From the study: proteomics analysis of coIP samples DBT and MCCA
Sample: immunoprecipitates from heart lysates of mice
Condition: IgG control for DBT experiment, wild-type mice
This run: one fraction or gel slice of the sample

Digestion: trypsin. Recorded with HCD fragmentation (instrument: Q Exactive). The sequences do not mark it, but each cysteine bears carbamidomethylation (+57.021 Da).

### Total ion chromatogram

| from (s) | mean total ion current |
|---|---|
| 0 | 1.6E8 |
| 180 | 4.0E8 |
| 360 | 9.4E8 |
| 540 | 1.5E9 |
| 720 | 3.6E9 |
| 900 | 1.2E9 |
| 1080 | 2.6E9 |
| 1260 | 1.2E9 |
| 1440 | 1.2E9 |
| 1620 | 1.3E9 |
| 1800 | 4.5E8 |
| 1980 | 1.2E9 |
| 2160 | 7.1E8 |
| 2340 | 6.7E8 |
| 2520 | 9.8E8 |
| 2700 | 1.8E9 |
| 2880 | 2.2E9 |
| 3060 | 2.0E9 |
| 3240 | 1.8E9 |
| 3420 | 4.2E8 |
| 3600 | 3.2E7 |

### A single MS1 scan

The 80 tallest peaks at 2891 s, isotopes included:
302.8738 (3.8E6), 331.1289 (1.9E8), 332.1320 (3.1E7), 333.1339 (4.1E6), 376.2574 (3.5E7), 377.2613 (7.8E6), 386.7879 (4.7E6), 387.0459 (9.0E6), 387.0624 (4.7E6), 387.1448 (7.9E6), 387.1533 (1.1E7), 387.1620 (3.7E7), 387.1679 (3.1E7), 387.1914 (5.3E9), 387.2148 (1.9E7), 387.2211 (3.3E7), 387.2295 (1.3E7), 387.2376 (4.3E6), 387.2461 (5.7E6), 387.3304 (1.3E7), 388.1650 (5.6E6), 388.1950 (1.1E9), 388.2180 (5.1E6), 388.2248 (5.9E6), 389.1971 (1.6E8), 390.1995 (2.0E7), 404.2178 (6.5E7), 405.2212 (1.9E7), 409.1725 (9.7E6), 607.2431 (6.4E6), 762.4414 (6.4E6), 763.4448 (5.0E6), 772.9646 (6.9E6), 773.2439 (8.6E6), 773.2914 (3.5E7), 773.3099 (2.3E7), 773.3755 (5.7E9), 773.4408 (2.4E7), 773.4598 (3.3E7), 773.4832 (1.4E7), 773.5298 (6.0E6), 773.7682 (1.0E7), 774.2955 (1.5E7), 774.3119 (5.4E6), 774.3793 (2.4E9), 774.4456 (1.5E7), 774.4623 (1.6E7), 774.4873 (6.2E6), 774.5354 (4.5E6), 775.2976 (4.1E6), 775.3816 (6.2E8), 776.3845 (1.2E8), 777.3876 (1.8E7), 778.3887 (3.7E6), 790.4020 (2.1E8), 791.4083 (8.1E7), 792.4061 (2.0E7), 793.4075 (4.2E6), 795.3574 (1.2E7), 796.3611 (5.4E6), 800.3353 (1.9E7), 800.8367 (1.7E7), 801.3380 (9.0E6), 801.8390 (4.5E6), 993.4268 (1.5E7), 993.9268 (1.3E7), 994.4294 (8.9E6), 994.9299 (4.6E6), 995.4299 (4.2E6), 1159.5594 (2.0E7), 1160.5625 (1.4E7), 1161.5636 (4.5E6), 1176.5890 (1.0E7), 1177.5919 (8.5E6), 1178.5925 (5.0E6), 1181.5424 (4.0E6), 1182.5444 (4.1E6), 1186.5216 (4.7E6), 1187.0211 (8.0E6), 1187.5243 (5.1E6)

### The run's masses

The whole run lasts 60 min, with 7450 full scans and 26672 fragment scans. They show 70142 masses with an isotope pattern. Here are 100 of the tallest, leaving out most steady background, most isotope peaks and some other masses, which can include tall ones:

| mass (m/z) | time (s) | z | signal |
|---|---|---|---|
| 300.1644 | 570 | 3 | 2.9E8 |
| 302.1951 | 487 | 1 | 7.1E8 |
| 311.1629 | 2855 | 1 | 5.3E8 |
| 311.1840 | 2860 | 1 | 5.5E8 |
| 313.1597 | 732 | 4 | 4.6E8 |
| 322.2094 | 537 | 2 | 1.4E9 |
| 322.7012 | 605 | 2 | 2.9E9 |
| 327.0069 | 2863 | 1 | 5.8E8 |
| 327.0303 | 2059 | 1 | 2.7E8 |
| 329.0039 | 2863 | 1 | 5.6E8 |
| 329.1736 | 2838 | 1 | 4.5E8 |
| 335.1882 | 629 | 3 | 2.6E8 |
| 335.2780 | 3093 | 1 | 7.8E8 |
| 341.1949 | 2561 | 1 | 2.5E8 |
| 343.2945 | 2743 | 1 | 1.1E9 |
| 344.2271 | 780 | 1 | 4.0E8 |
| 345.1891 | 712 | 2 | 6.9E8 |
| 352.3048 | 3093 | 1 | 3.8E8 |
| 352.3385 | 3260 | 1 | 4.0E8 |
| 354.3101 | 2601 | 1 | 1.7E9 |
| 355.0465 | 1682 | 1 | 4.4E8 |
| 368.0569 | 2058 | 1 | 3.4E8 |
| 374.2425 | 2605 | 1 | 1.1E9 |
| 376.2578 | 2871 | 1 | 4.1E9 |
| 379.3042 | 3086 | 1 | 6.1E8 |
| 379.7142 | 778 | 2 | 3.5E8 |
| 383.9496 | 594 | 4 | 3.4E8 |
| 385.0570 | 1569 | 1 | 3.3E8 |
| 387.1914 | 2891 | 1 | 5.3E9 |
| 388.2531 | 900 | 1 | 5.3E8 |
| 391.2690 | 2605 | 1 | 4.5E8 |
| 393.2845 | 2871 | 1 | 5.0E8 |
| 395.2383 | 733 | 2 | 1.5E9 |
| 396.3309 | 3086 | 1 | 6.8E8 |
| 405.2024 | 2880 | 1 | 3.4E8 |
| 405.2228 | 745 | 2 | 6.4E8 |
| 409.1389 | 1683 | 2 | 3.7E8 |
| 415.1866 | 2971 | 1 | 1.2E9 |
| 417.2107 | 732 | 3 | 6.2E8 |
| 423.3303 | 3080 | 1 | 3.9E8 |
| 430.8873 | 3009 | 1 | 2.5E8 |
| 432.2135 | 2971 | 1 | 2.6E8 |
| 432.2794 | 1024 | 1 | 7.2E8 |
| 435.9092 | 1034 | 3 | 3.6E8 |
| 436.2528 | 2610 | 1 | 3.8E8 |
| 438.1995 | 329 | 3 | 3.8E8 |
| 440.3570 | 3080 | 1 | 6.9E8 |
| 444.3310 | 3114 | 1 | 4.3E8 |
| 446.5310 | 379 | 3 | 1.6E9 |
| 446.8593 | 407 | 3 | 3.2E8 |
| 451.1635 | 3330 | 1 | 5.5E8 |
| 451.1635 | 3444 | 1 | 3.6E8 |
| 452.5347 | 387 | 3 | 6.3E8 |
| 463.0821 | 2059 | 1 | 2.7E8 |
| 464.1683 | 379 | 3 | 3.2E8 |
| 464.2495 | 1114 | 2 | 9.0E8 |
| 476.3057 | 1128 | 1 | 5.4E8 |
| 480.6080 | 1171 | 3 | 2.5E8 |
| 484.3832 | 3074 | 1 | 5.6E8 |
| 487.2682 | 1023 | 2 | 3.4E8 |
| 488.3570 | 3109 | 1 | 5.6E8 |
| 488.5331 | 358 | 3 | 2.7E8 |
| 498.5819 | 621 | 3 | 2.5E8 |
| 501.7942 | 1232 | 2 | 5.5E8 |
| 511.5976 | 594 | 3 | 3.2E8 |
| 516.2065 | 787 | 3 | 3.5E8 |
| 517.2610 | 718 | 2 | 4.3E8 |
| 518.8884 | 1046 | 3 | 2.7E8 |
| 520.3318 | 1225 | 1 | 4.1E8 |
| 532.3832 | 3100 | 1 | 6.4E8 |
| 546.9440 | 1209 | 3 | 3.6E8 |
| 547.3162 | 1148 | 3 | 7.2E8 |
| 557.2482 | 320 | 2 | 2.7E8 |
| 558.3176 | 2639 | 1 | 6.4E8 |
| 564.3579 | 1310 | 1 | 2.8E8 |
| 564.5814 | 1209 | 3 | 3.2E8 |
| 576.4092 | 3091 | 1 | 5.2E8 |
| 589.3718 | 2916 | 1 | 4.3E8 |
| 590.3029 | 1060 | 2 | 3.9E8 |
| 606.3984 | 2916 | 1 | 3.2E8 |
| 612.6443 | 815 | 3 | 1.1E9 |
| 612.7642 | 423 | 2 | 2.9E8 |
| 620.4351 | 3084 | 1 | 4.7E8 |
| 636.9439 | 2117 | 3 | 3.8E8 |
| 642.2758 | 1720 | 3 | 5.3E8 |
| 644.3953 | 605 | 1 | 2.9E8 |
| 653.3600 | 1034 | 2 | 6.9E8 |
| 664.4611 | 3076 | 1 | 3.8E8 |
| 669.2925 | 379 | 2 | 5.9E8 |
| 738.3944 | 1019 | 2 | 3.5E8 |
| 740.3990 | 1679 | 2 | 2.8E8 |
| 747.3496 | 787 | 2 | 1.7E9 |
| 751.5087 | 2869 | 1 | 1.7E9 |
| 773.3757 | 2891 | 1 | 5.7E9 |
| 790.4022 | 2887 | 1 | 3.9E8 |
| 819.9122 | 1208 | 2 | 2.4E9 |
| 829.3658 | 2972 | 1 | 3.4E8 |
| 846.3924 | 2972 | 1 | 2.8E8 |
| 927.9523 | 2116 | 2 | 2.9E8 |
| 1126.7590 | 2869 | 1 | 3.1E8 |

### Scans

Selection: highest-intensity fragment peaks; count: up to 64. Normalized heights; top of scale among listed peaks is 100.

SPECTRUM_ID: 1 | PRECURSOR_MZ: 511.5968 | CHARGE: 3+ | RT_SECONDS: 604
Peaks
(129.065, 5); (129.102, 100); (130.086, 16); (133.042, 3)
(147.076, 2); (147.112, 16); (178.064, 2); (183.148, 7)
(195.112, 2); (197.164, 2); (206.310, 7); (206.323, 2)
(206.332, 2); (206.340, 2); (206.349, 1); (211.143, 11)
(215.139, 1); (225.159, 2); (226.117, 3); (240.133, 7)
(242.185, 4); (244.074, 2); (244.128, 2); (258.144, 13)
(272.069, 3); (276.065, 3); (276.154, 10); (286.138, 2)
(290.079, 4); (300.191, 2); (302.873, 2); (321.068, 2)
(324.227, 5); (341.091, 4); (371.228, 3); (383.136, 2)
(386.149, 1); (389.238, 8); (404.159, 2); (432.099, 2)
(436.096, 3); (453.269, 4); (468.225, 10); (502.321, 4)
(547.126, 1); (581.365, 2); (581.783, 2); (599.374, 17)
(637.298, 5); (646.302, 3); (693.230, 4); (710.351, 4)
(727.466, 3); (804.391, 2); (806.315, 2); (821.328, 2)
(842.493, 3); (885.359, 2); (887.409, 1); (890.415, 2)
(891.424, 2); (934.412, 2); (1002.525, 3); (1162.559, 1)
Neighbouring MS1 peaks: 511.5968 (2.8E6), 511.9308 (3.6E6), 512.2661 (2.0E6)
What each peak is: 129.10: y(1)-H2O, 130.09: y(1)-NH3, 133.04: imm C(cam), 147.11: y(1), 225.16: b(2)-NH3, 242.19: b(2), 258.14: y(2)-H2O, 276.15: y(2), 300.19: y(5) 2+, 324.23: int(PLL), 371.23: b(3), 389.24: y(3), 404.16: int(CDK), 436.10: int(CCD), 453.27: int(PLLE), 502.32: y(4), 581.37: y(5)-H2O, 581.78: y(9) 2+, 599.37: y(5), 637.30: y(10)-H2O 2+, 646.30: y(10) 2+, 710.35: y(11) 2+, 727.47: y(6), 806.32: b(6), 842.49: y(7), 934.41: b(7), 1002.53: y(8), 1162.56: y(9)
Best match: LKECCDKPLLEK
Certainty: firm, 99%
From: Albumin (ALB, P02769, Bos taurus), a common contaminant

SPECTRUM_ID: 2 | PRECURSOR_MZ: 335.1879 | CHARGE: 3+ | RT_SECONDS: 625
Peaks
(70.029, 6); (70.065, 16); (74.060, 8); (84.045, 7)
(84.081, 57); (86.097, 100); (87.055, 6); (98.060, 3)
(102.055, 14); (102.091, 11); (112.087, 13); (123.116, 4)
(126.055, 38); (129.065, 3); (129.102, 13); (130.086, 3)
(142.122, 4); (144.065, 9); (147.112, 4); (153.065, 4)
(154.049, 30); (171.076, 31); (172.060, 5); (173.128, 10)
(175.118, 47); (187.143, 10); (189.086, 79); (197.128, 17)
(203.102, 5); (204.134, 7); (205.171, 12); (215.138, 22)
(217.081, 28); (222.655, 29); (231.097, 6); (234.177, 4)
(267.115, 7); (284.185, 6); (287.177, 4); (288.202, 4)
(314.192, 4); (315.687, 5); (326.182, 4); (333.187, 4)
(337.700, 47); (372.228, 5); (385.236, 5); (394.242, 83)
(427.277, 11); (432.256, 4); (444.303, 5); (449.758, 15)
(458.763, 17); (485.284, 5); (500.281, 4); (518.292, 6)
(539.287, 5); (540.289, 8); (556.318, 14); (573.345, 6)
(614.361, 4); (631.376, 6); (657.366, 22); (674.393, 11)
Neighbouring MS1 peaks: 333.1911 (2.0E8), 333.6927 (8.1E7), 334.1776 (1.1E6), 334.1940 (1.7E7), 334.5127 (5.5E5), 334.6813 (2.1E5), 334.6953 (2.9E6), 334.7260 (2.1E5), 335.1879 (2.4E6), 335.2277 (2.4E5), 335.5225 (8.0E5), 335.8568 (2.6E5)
What each peak is: 74.06: imm T, 84.05: imm E-H2O, 86.10: imm L/I, 102.06: imm E, 112.09: imm R-NH3, 175.12: y(1), 187.14: int(IT-CO), 189.09: a(2), 197.13: int(IT-H2O), 203.10: int(TE-CO), 215.14: int(IT), 217.08: b(2), 222.66: y(3) 2+, 231.10: int(TE), 287.18: y(4) 2+, 314.19: y(2)-NH3, 337.70: y(5) 2+, 385.24: y(6)-H2O 2+, 394.24: y(6) 2+, 427.28: y(3)-NH3, 444.30: y(3), 449.76: y(7)-H2O 2+, 458.76: y(7) 2+, 500.28: int(TELR), 556.32: y(4)-NH3, 573.35: y(4), 657.37: y(5)-NH3, 674.39: y(5)
Best match: SEITELRR
Certainty: firm, 99%
From: Keratin, type I cytoskeletal 10 (KRT10, P13645, Homo sapiens) (or a close relative), a common contaminant

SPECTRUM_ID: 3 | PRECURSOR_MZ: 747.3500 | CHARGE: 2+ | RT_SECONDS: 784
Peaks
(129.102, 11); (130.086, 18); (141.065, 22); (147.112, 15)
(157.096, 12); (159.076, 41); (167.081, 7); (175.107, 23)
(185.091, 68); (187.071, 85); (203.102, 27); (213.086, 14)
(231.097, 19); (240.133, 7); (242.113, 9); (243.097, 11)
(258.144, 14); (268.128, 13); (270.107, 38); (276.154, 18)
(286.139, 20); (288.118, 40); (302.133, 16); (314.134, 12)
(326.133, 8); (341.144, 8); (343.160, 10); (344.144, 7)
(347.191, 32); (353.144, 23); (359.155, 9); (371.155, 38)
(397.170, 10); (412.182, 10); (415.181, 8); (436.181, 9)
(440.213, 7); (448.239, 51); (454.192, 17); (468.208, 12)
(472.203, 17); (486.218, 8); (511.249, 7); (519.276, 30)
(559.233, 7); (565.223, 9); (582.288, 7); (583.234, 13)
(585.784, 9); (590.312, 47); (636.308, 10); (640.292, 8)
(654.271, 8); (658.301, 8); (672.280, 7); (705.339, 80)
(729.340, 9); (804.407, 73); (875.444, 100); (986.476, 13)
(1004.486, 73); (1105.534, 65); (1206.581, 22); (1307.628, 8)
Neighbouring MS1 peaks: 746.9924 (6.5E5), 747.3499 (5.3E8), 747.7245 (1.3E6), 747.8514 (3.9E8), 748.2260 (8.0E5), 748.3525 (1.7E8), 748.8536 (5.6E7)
What each peak is: 129.10: y(1)-H2O, 130.09: y(1)-NH3, 147.11: y(1), 159.08: a(2), 175.11: int(TT-CO), 185.09: int(TT-H2O), 187.07: b(2), 203.10: int(TT), 213.09: int(ET-H2O), 231.10: int(ET), 258.14: y(2)-H2O, 270.11: b(3)-H2O, 276.15: y(2), 286.14: int(AVD), 288.12: b(3), 302.13: int(TEA), 347.19: y(3), 359.16: int(DAAT), 371.16: b(4)-H2O, 415.18: int(EAVD), 448.24: y(4), 472.20: b(5)-H2O, 519.28: y(5), 590.31: y(6), 672.28: b(7)-H2O, 705.34: y(7), 804.41: y(8), 875.44: y(9), 986.48: y(10)-H2O, 1004.49: y(10), 1105.53: y(11), 1206.58: y(12), 1307.63: y(13)
Best match: GETTTEAVDAATAEK
Certainty: firm, 99%
From: Immunoglobulin G-binding protein G (spg, P06654, Streptococcus sp.), a common contaminant

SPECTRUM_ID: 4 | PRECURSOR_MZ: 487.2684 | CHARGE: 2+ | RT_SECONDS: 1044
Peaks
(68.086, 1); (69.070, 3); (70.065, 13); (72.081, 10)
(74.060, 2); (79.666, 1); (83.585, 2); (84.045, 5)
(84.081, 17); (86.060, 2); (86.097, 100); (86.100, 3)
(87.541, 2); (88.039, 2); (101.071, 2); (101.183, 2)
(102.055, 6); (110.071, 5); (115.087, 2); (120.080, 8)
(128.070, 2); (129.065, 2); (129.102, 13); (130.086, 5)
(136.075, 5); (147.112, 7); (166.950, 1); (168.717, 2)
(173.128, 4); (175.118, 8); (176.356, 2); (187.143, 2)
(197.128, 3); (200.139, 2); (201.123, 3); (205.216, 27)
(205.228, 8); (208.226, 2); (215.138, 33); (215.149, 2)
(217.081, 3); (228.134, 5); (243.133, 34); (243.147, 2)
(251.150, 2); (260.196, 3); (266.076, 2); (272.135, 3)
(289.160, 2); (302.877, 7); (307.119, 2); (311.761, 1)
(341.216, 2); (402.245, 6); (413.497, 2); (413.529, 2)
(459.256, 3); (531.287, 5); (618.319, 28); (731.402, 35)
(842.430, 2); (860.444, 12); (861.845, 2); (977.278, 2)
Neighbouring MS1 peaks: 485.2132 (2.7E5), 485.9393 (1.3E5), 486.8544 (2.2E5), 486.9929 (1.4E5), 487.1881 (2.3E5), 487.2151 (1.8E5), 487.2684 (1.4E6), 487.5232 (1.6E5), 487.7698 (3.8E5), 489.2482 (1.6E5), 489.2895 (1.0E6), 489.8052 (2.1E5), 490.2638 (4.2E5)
What each peak is: 84.05: imm E-H2O, 86.10: imm L/I, 102.06: imm E, 173.13: int(IS-CO), 175.12: y(1), 200.14: int(LN-CO), 201.12: int(IS), 215.14: a(2), 217.08: int(SE), 228.13: int(LN), 243.13: b(2), 272.14: y(2)-NH3, 289.16: y(2), 402.25: y(3), 531.29: y(4), 618.32: y(5), 731.40: y(6), 842.43: y(7)-H2O, 860.44: y(7)
Best match: IEISELNR
Certainty: firm, 99%
From: Keratin, type II cytoskeletal 1 (KRT1, P04264, Homo sapiens) (or a close relative), a common contaminant

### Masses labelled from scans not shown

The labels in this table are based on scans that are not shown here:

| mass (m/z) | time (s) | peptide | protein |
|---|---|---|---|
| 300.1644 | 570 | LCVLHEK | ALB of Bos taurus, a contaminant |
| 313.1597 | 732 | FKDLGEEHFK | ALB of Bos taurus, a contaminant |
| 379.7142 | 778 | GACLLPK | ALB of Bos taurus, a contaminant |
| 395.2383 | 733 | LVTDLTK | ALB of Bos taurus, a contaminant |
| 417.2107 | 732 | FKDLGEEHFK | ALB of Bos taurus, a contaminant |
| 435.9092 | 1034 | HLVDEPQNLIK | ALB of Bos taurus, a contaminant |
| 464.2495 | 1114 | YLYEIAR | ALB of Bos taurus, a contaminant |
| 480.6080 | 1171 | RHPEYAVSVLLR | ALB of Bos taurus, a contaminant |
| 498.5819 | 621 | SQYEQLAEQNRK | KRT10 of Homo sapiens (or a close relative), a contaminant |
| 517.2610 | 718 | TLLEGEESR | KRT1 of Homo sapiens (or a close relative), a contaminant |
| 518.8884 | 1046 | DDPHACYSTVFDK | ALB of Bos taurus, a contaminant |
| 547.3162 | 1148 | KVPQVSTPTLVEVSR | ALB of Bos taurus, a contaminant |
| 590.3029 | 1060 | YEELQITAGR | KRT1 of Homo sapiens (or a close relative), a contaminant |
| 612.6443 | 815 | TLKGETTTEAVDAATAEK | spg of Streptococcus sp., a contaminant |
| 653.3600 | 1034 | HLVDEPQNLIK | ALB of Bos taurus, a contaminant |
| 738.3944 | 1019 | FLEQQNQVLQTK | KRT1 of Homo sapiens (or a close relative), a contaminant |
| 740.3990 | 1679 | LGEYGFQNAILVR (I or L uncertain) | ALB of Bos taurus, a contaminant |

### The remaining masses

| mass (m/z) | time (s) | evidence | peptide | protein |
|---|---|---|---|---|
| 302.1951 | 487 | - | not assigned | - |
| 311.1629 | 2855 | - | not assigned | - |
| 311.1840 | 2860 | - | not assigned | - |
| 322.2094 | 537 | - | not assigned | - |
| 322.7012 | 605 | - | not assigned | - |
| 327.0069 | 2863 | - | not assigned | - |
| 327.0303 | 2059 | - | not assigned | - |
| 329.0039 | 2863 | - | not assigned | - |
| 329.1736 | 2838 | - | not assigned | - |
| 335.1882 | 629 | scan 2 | SEITELRR | KRT10 of Homo sapiens (or a close relative), a contaminant |
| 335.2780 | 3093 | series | likely a PEG-type polymer or detergent, one of a series 44.026 Da apart in neutral mass | - |
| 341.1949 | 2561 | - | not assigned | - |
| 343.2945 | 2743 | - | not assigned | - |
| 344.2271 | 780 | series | likely a PEG-type polymer or detergent, one of a series 44.026 Da apart in neutral mass | - |
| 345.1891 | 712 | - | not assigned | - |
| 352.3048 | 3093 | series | likely a PEG-type polymer or detergent, one of a series 44.026 Da apart in neutral mass | - |
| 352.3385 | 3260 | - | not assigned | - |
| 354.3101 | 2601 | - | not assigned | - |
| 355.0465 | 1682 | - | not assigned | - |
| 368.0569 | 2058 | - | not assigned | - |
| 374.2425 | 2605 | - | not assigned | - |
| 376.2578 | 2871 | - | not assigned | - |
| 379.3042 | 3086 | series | likely a PEG-type polymer or detergent, one of a series 44.026 Da apart in neutral mass | - |
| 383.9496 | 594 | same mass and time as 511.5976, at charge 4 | LKECCDKPLLEK | ALB of Bos taurus, a contaminant |
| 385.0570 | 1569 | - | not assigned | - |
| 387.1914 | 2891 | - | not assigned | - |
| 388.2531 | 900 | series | likely a PEG-type polymer or detergent, one of a series 44.026 Da apart in neutral mass | - |
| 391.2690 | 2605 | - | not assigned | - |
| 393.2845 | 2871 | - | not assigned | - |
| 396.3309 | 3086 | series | likely a PEG-type polymer or detergent, one of a series 44.026 Da apart in neutral mass | - |
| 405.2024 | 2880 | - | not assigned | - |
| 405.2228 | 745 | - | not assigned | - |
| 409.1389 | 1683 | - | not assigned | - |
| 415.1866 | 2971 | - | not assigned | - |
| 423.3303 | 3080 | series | likely a PEG-type polymer or detergent, one of a series 44.026 Da apart in neutral mass | - |
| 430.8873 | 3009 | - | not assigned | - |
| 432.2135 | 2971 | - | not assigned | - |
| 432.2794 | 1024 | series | likely a PEG-type polymer or detergent, one of a series 44.026 Da apart in neutral mass | - |
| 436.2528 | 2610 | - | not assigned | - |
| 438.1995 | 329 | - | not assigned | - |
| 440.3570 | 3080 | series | likely a PEG-type polymer or detergent, one of a series 44.026 Da apart in neutral mass | - |
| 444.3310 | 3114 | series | likely a PEG-type polymer or detergent, one of a series 44.026 Da apart in neutral mass | - |
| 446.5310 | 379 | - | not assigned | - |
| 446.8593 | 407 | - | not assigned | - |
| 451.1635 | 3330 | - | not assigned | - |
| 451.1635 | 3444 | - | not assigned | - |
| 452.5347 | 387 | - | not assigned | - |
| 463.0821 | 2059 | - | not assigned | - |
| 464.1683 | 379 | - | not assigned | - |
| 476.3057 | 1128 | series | likely a PEG-type polymer or detergent, one of a series 44.026 Da apart in neutral mass | - |
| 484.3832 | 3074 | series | likely a PEG-type polymer or detergent, one of a series 44.026 Da apart in neutral mass | - |
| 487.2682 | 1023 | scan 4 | IEISELNR | KRT1 of Homo sapiens (or a close relative), a contaminant |
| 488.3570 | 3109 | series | likely a PEG-type polymer or detergent, one of a series 44.026 Da apart in neutral mass | - |
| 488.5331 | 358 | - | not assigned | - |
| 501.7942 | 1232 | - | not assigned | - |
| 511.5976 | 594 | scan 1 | LKECCDKPLLEK | ALB of Bos taurus, a contaminant |
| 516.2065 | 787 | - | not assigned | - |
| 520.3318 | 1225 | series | likely a PEG-type polymer or detergent, one of a series 44.026 Da apart in neutral mass | - |
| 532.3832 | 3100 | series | likely a PEG-type polymer or detergent, one of a series 44.026 Da apart in neutral mass | - |
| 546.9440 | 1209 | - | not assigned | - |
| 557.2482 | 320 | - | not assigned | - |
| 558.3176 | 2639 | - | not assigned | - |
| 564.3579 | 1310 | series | likely a PEG-type polymer or detergent, one of a series 44.026 Da apart in neutral mass | - |
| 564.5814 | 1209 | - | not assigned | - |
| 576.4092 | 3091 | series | likely a PEG-type polymer or detergent, one of a series 44.026 Da apart in neutral mass | - |
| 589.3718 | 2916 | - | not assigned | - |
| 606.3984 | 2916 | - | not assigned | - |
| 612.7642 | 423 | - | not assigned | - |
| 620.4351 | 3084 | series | likely a PEG-type polymer or detergent, one of a series 44.026 Da apart in neutral mass | - |
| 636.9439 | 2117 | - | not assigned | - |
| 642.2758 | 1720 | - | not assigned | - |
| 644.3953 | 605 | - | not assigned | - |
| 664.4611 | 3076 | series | likely a PEG-type polymer or detergent, one of a series 44.026 Da apart in neutral mass | - |
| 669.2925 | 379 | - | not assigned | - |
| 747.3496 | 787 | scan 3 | GETTTEAVDAATAEK | spg of Streptococcus sp., a contaminant |
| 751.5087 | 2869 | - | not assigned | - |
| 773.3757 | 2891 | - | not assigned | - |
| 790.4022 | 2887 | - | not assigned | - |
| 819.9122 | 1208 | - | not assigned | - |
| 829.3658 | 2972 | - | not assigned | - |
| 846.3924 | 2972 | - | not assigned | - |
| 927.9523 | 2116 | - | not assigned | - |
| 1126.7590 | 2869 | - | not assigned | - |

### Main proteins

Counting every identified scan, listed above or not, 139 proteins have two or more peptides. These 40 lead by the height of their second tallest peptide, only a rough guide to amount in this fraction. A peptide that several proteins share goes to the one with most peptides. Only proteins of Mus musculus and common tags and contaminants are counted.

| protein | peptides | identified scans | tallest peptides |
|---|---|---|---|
| Albumin (ALB, P02769, Bos taurus), a common contaminant | 102 | 428 | 1.5E9 1.2E9 9.0E8 |
| Immunoglobulin G-binding protein G (spg, P06654, Streptococcus sp.), a common contaminant | 51 | 170 | 1.7E9 1.1E9 3.5E8 |
| Keratin, type II cytoskeletal 1 (KRT1, P04264, Homo sapiens), a common contaminant | 61 | 197 | 4.3E8 4.2E8 3.9E8 |
| Keratin, type I cytoskeletal 10 (KRT10, P13645, Homo sapiens), a common contaminant | 44 | 121 | 5.1E8 2.6E8 2.5E8 |
| Keratin, type II cytoskeletal 2 epidermal (KRT2, P35908, Homo sapiens), a common contaminant | 43 | 93 | 1.6E8 1.3E8 1.1E8 |
| Keratin, type I cytoskeletal 9 (KRT9, P35527, Homo sapiens), a common contaminant | 44 | 103 | 2.4E8 1.1E8 9.9E7 |
| Trypsin (P00761, Sus scrofa), a common contaminant | 8 | 60 | 4.8E9 5.4E7 2.8E7 |
| Keratin, type II cytoskeletal 5 (KRT5, P13647, Homo sapiens), a common contaminant | 28 | 40 | 4.2E7 3.7E7 3.2E7 |
| Albumin (ALB, P02768, Homo sapiens), a common contaminant | 7 | 11 | 3.7E7 3.0E7 2.3E6 |
| Keratin, type I cytoskeletal 14 (KRT14, P02533, Homo sapiens), a common contaminant | 21 | 35 | 3.7E7 2.6E7 2.3E7 |
| Basement membrane-specific heparan sulfate proteoglycan core protein (Hspg2, Q05793) | 92 | 131 | 2.0E7 1.5E7 1.3E7 |
| Serotransferrin (TF, Q29443, Bos taurus), a common contaminant | 33 | 45 | 1.6E7 1.5E7 1.4E7 |
| Laminin subunit alpha-2 (Lama2, Q60675) | 50 | 54 | 1.3E7 1.2E7 7.3E6 |
| Collagen alpha-1(IV) chain (Col4a1, P02463) | 6 | 9 | 1.3E7 1.2E7 7.4E6 |
| Myosin-6 (Myh6, Q02566) | 71 | 90 | 1.1E7 9.3E6 8.3E6 |
| Collagen alpha-1(III) chain (Col3a1, P08121) | 8 | 8 | 1.1E7 8.5E6 8.5E6 |
| Titin (Ttn, A2ASS6) | 509 | 544 | 8.1E6 8.0E6 7.2E6 |
| Heterogeneous nuclear ribonucleoprotein U (Hnrnpu, Q8VEK3) | 15 | 20 | 8.1E6 7.9E6 7.4E6 |
| Keratin, type II cytoskeletal 6A (KRT6A, P02538, Homo sapiens), a common contaminant | 15 | 18 | 7.4E6 6.9E6 5.3E6 |
| ADP/ATP translocase 1 (Slc25a4, P48962) | 10 | 11 | 1.1E7 6.9E6 5.5E6 |
| Collagen alpha-2(IV) chain (Col4a2, P08122) | 12 | 13 | 7.4E6 6.7E6 6.6E6 |
| trypsin (Try10, Q792Z1) | 3 | 6 | 1.2E7 6.0E6 1.6E6 |
| Laminin subunit gamma-1 (Lamc1, P02468) | 33 | 38 | 7.7E6 5.3E6 5.3E6 |
| Hornerin (HRNR, Q86YZ3, Homo sapiens), a common contaminant | 10 | 14 | 3.1E7 5.2E6 2.8E6 |
| ATP synthase F(1) complex subunit alpha, mitochondrial (Atp5f1a, Q03265) | 10 | 10 | 5.0E6 4.6E6 3.0E6 |
| Desmoplakin (Dsp, E9Q557) | 44 | 45 | 5.3E6 4.0E6 3.7E6 |
| Sarcoplasmic/endoplasmic reticulum calcium ATPase 2 (Atp2a2, O55143) | 22 | 31 | 3.9E6 3.8E6 3.7E6 |
| Collagen alpha-2(VI) chain (Col6a2, Q02788) | 13 | 13 | 3.9E6 3.8E6 3.2E6 |
| Keratin, type I cytoskeletal 16 (KRT16, P08779, Homo sapiens), a common contaminant | 10 | 13 | 4.2E6 3.8E6 3.2E6 |
| Actin, aortic smooth muscle (Acta2, P62737) (or a close relative) | 8 | 8 | 3.9E6 3.7E6 2.4E6 |
| Collagen alpha-1(XV) chain (Col15a1, O35206) | 6 | 7 | 4.1E6 3.4E6 2.7E6 |
| Transthyretin (TTR, O46375, Bos taurus), a common contaminant | 5 | 6 | 3.6E6 3.4E6 1.1E6 |
| Histone H4 (H4c1, P62806) | 5 | 6 | 3.3E6 3.3E6 3.0E6 |
| Filamin-C (Flnc, Q8VHX6) | 36 | 39 | 3.8E6 3.1E6 2.6E6 |
| Alpha-1-antiproteinase (SERPINA1, P34955, Bos taurus), a common contaminant | 7 | 8 | 4.3E6 3.1E6 2.8E6 |
| Antithrombin-III (SERPINC1, P41361, Bos taurus), a common contaminant | 7 | 7 | 3.8E6 3.1E6 2.6E6 |
| Filaggrin-2 (FLG2, Q5D862, Homo sapiens), a common contaminant | 5 | 6 | 6.1E6 3.1E6 2.6E6 |
| Histone H1.3 (H1-3, P43277) | 5 | 5 | 4.1E6 3.1E6 3.0E6 |
| Keratin, type I cytoskeletal 17 (KRT17, Q04695, Homo sapiens), a common contaminant | 5 | 5 | 5.1E6 3.1E6 2.3E6 |
| Alpha-2-macroglobulin (A2M, Q7SIH1, Bos taurus), a common contaminant | 13 | 13 | 3.4E6 2.9E6 2.7E6 |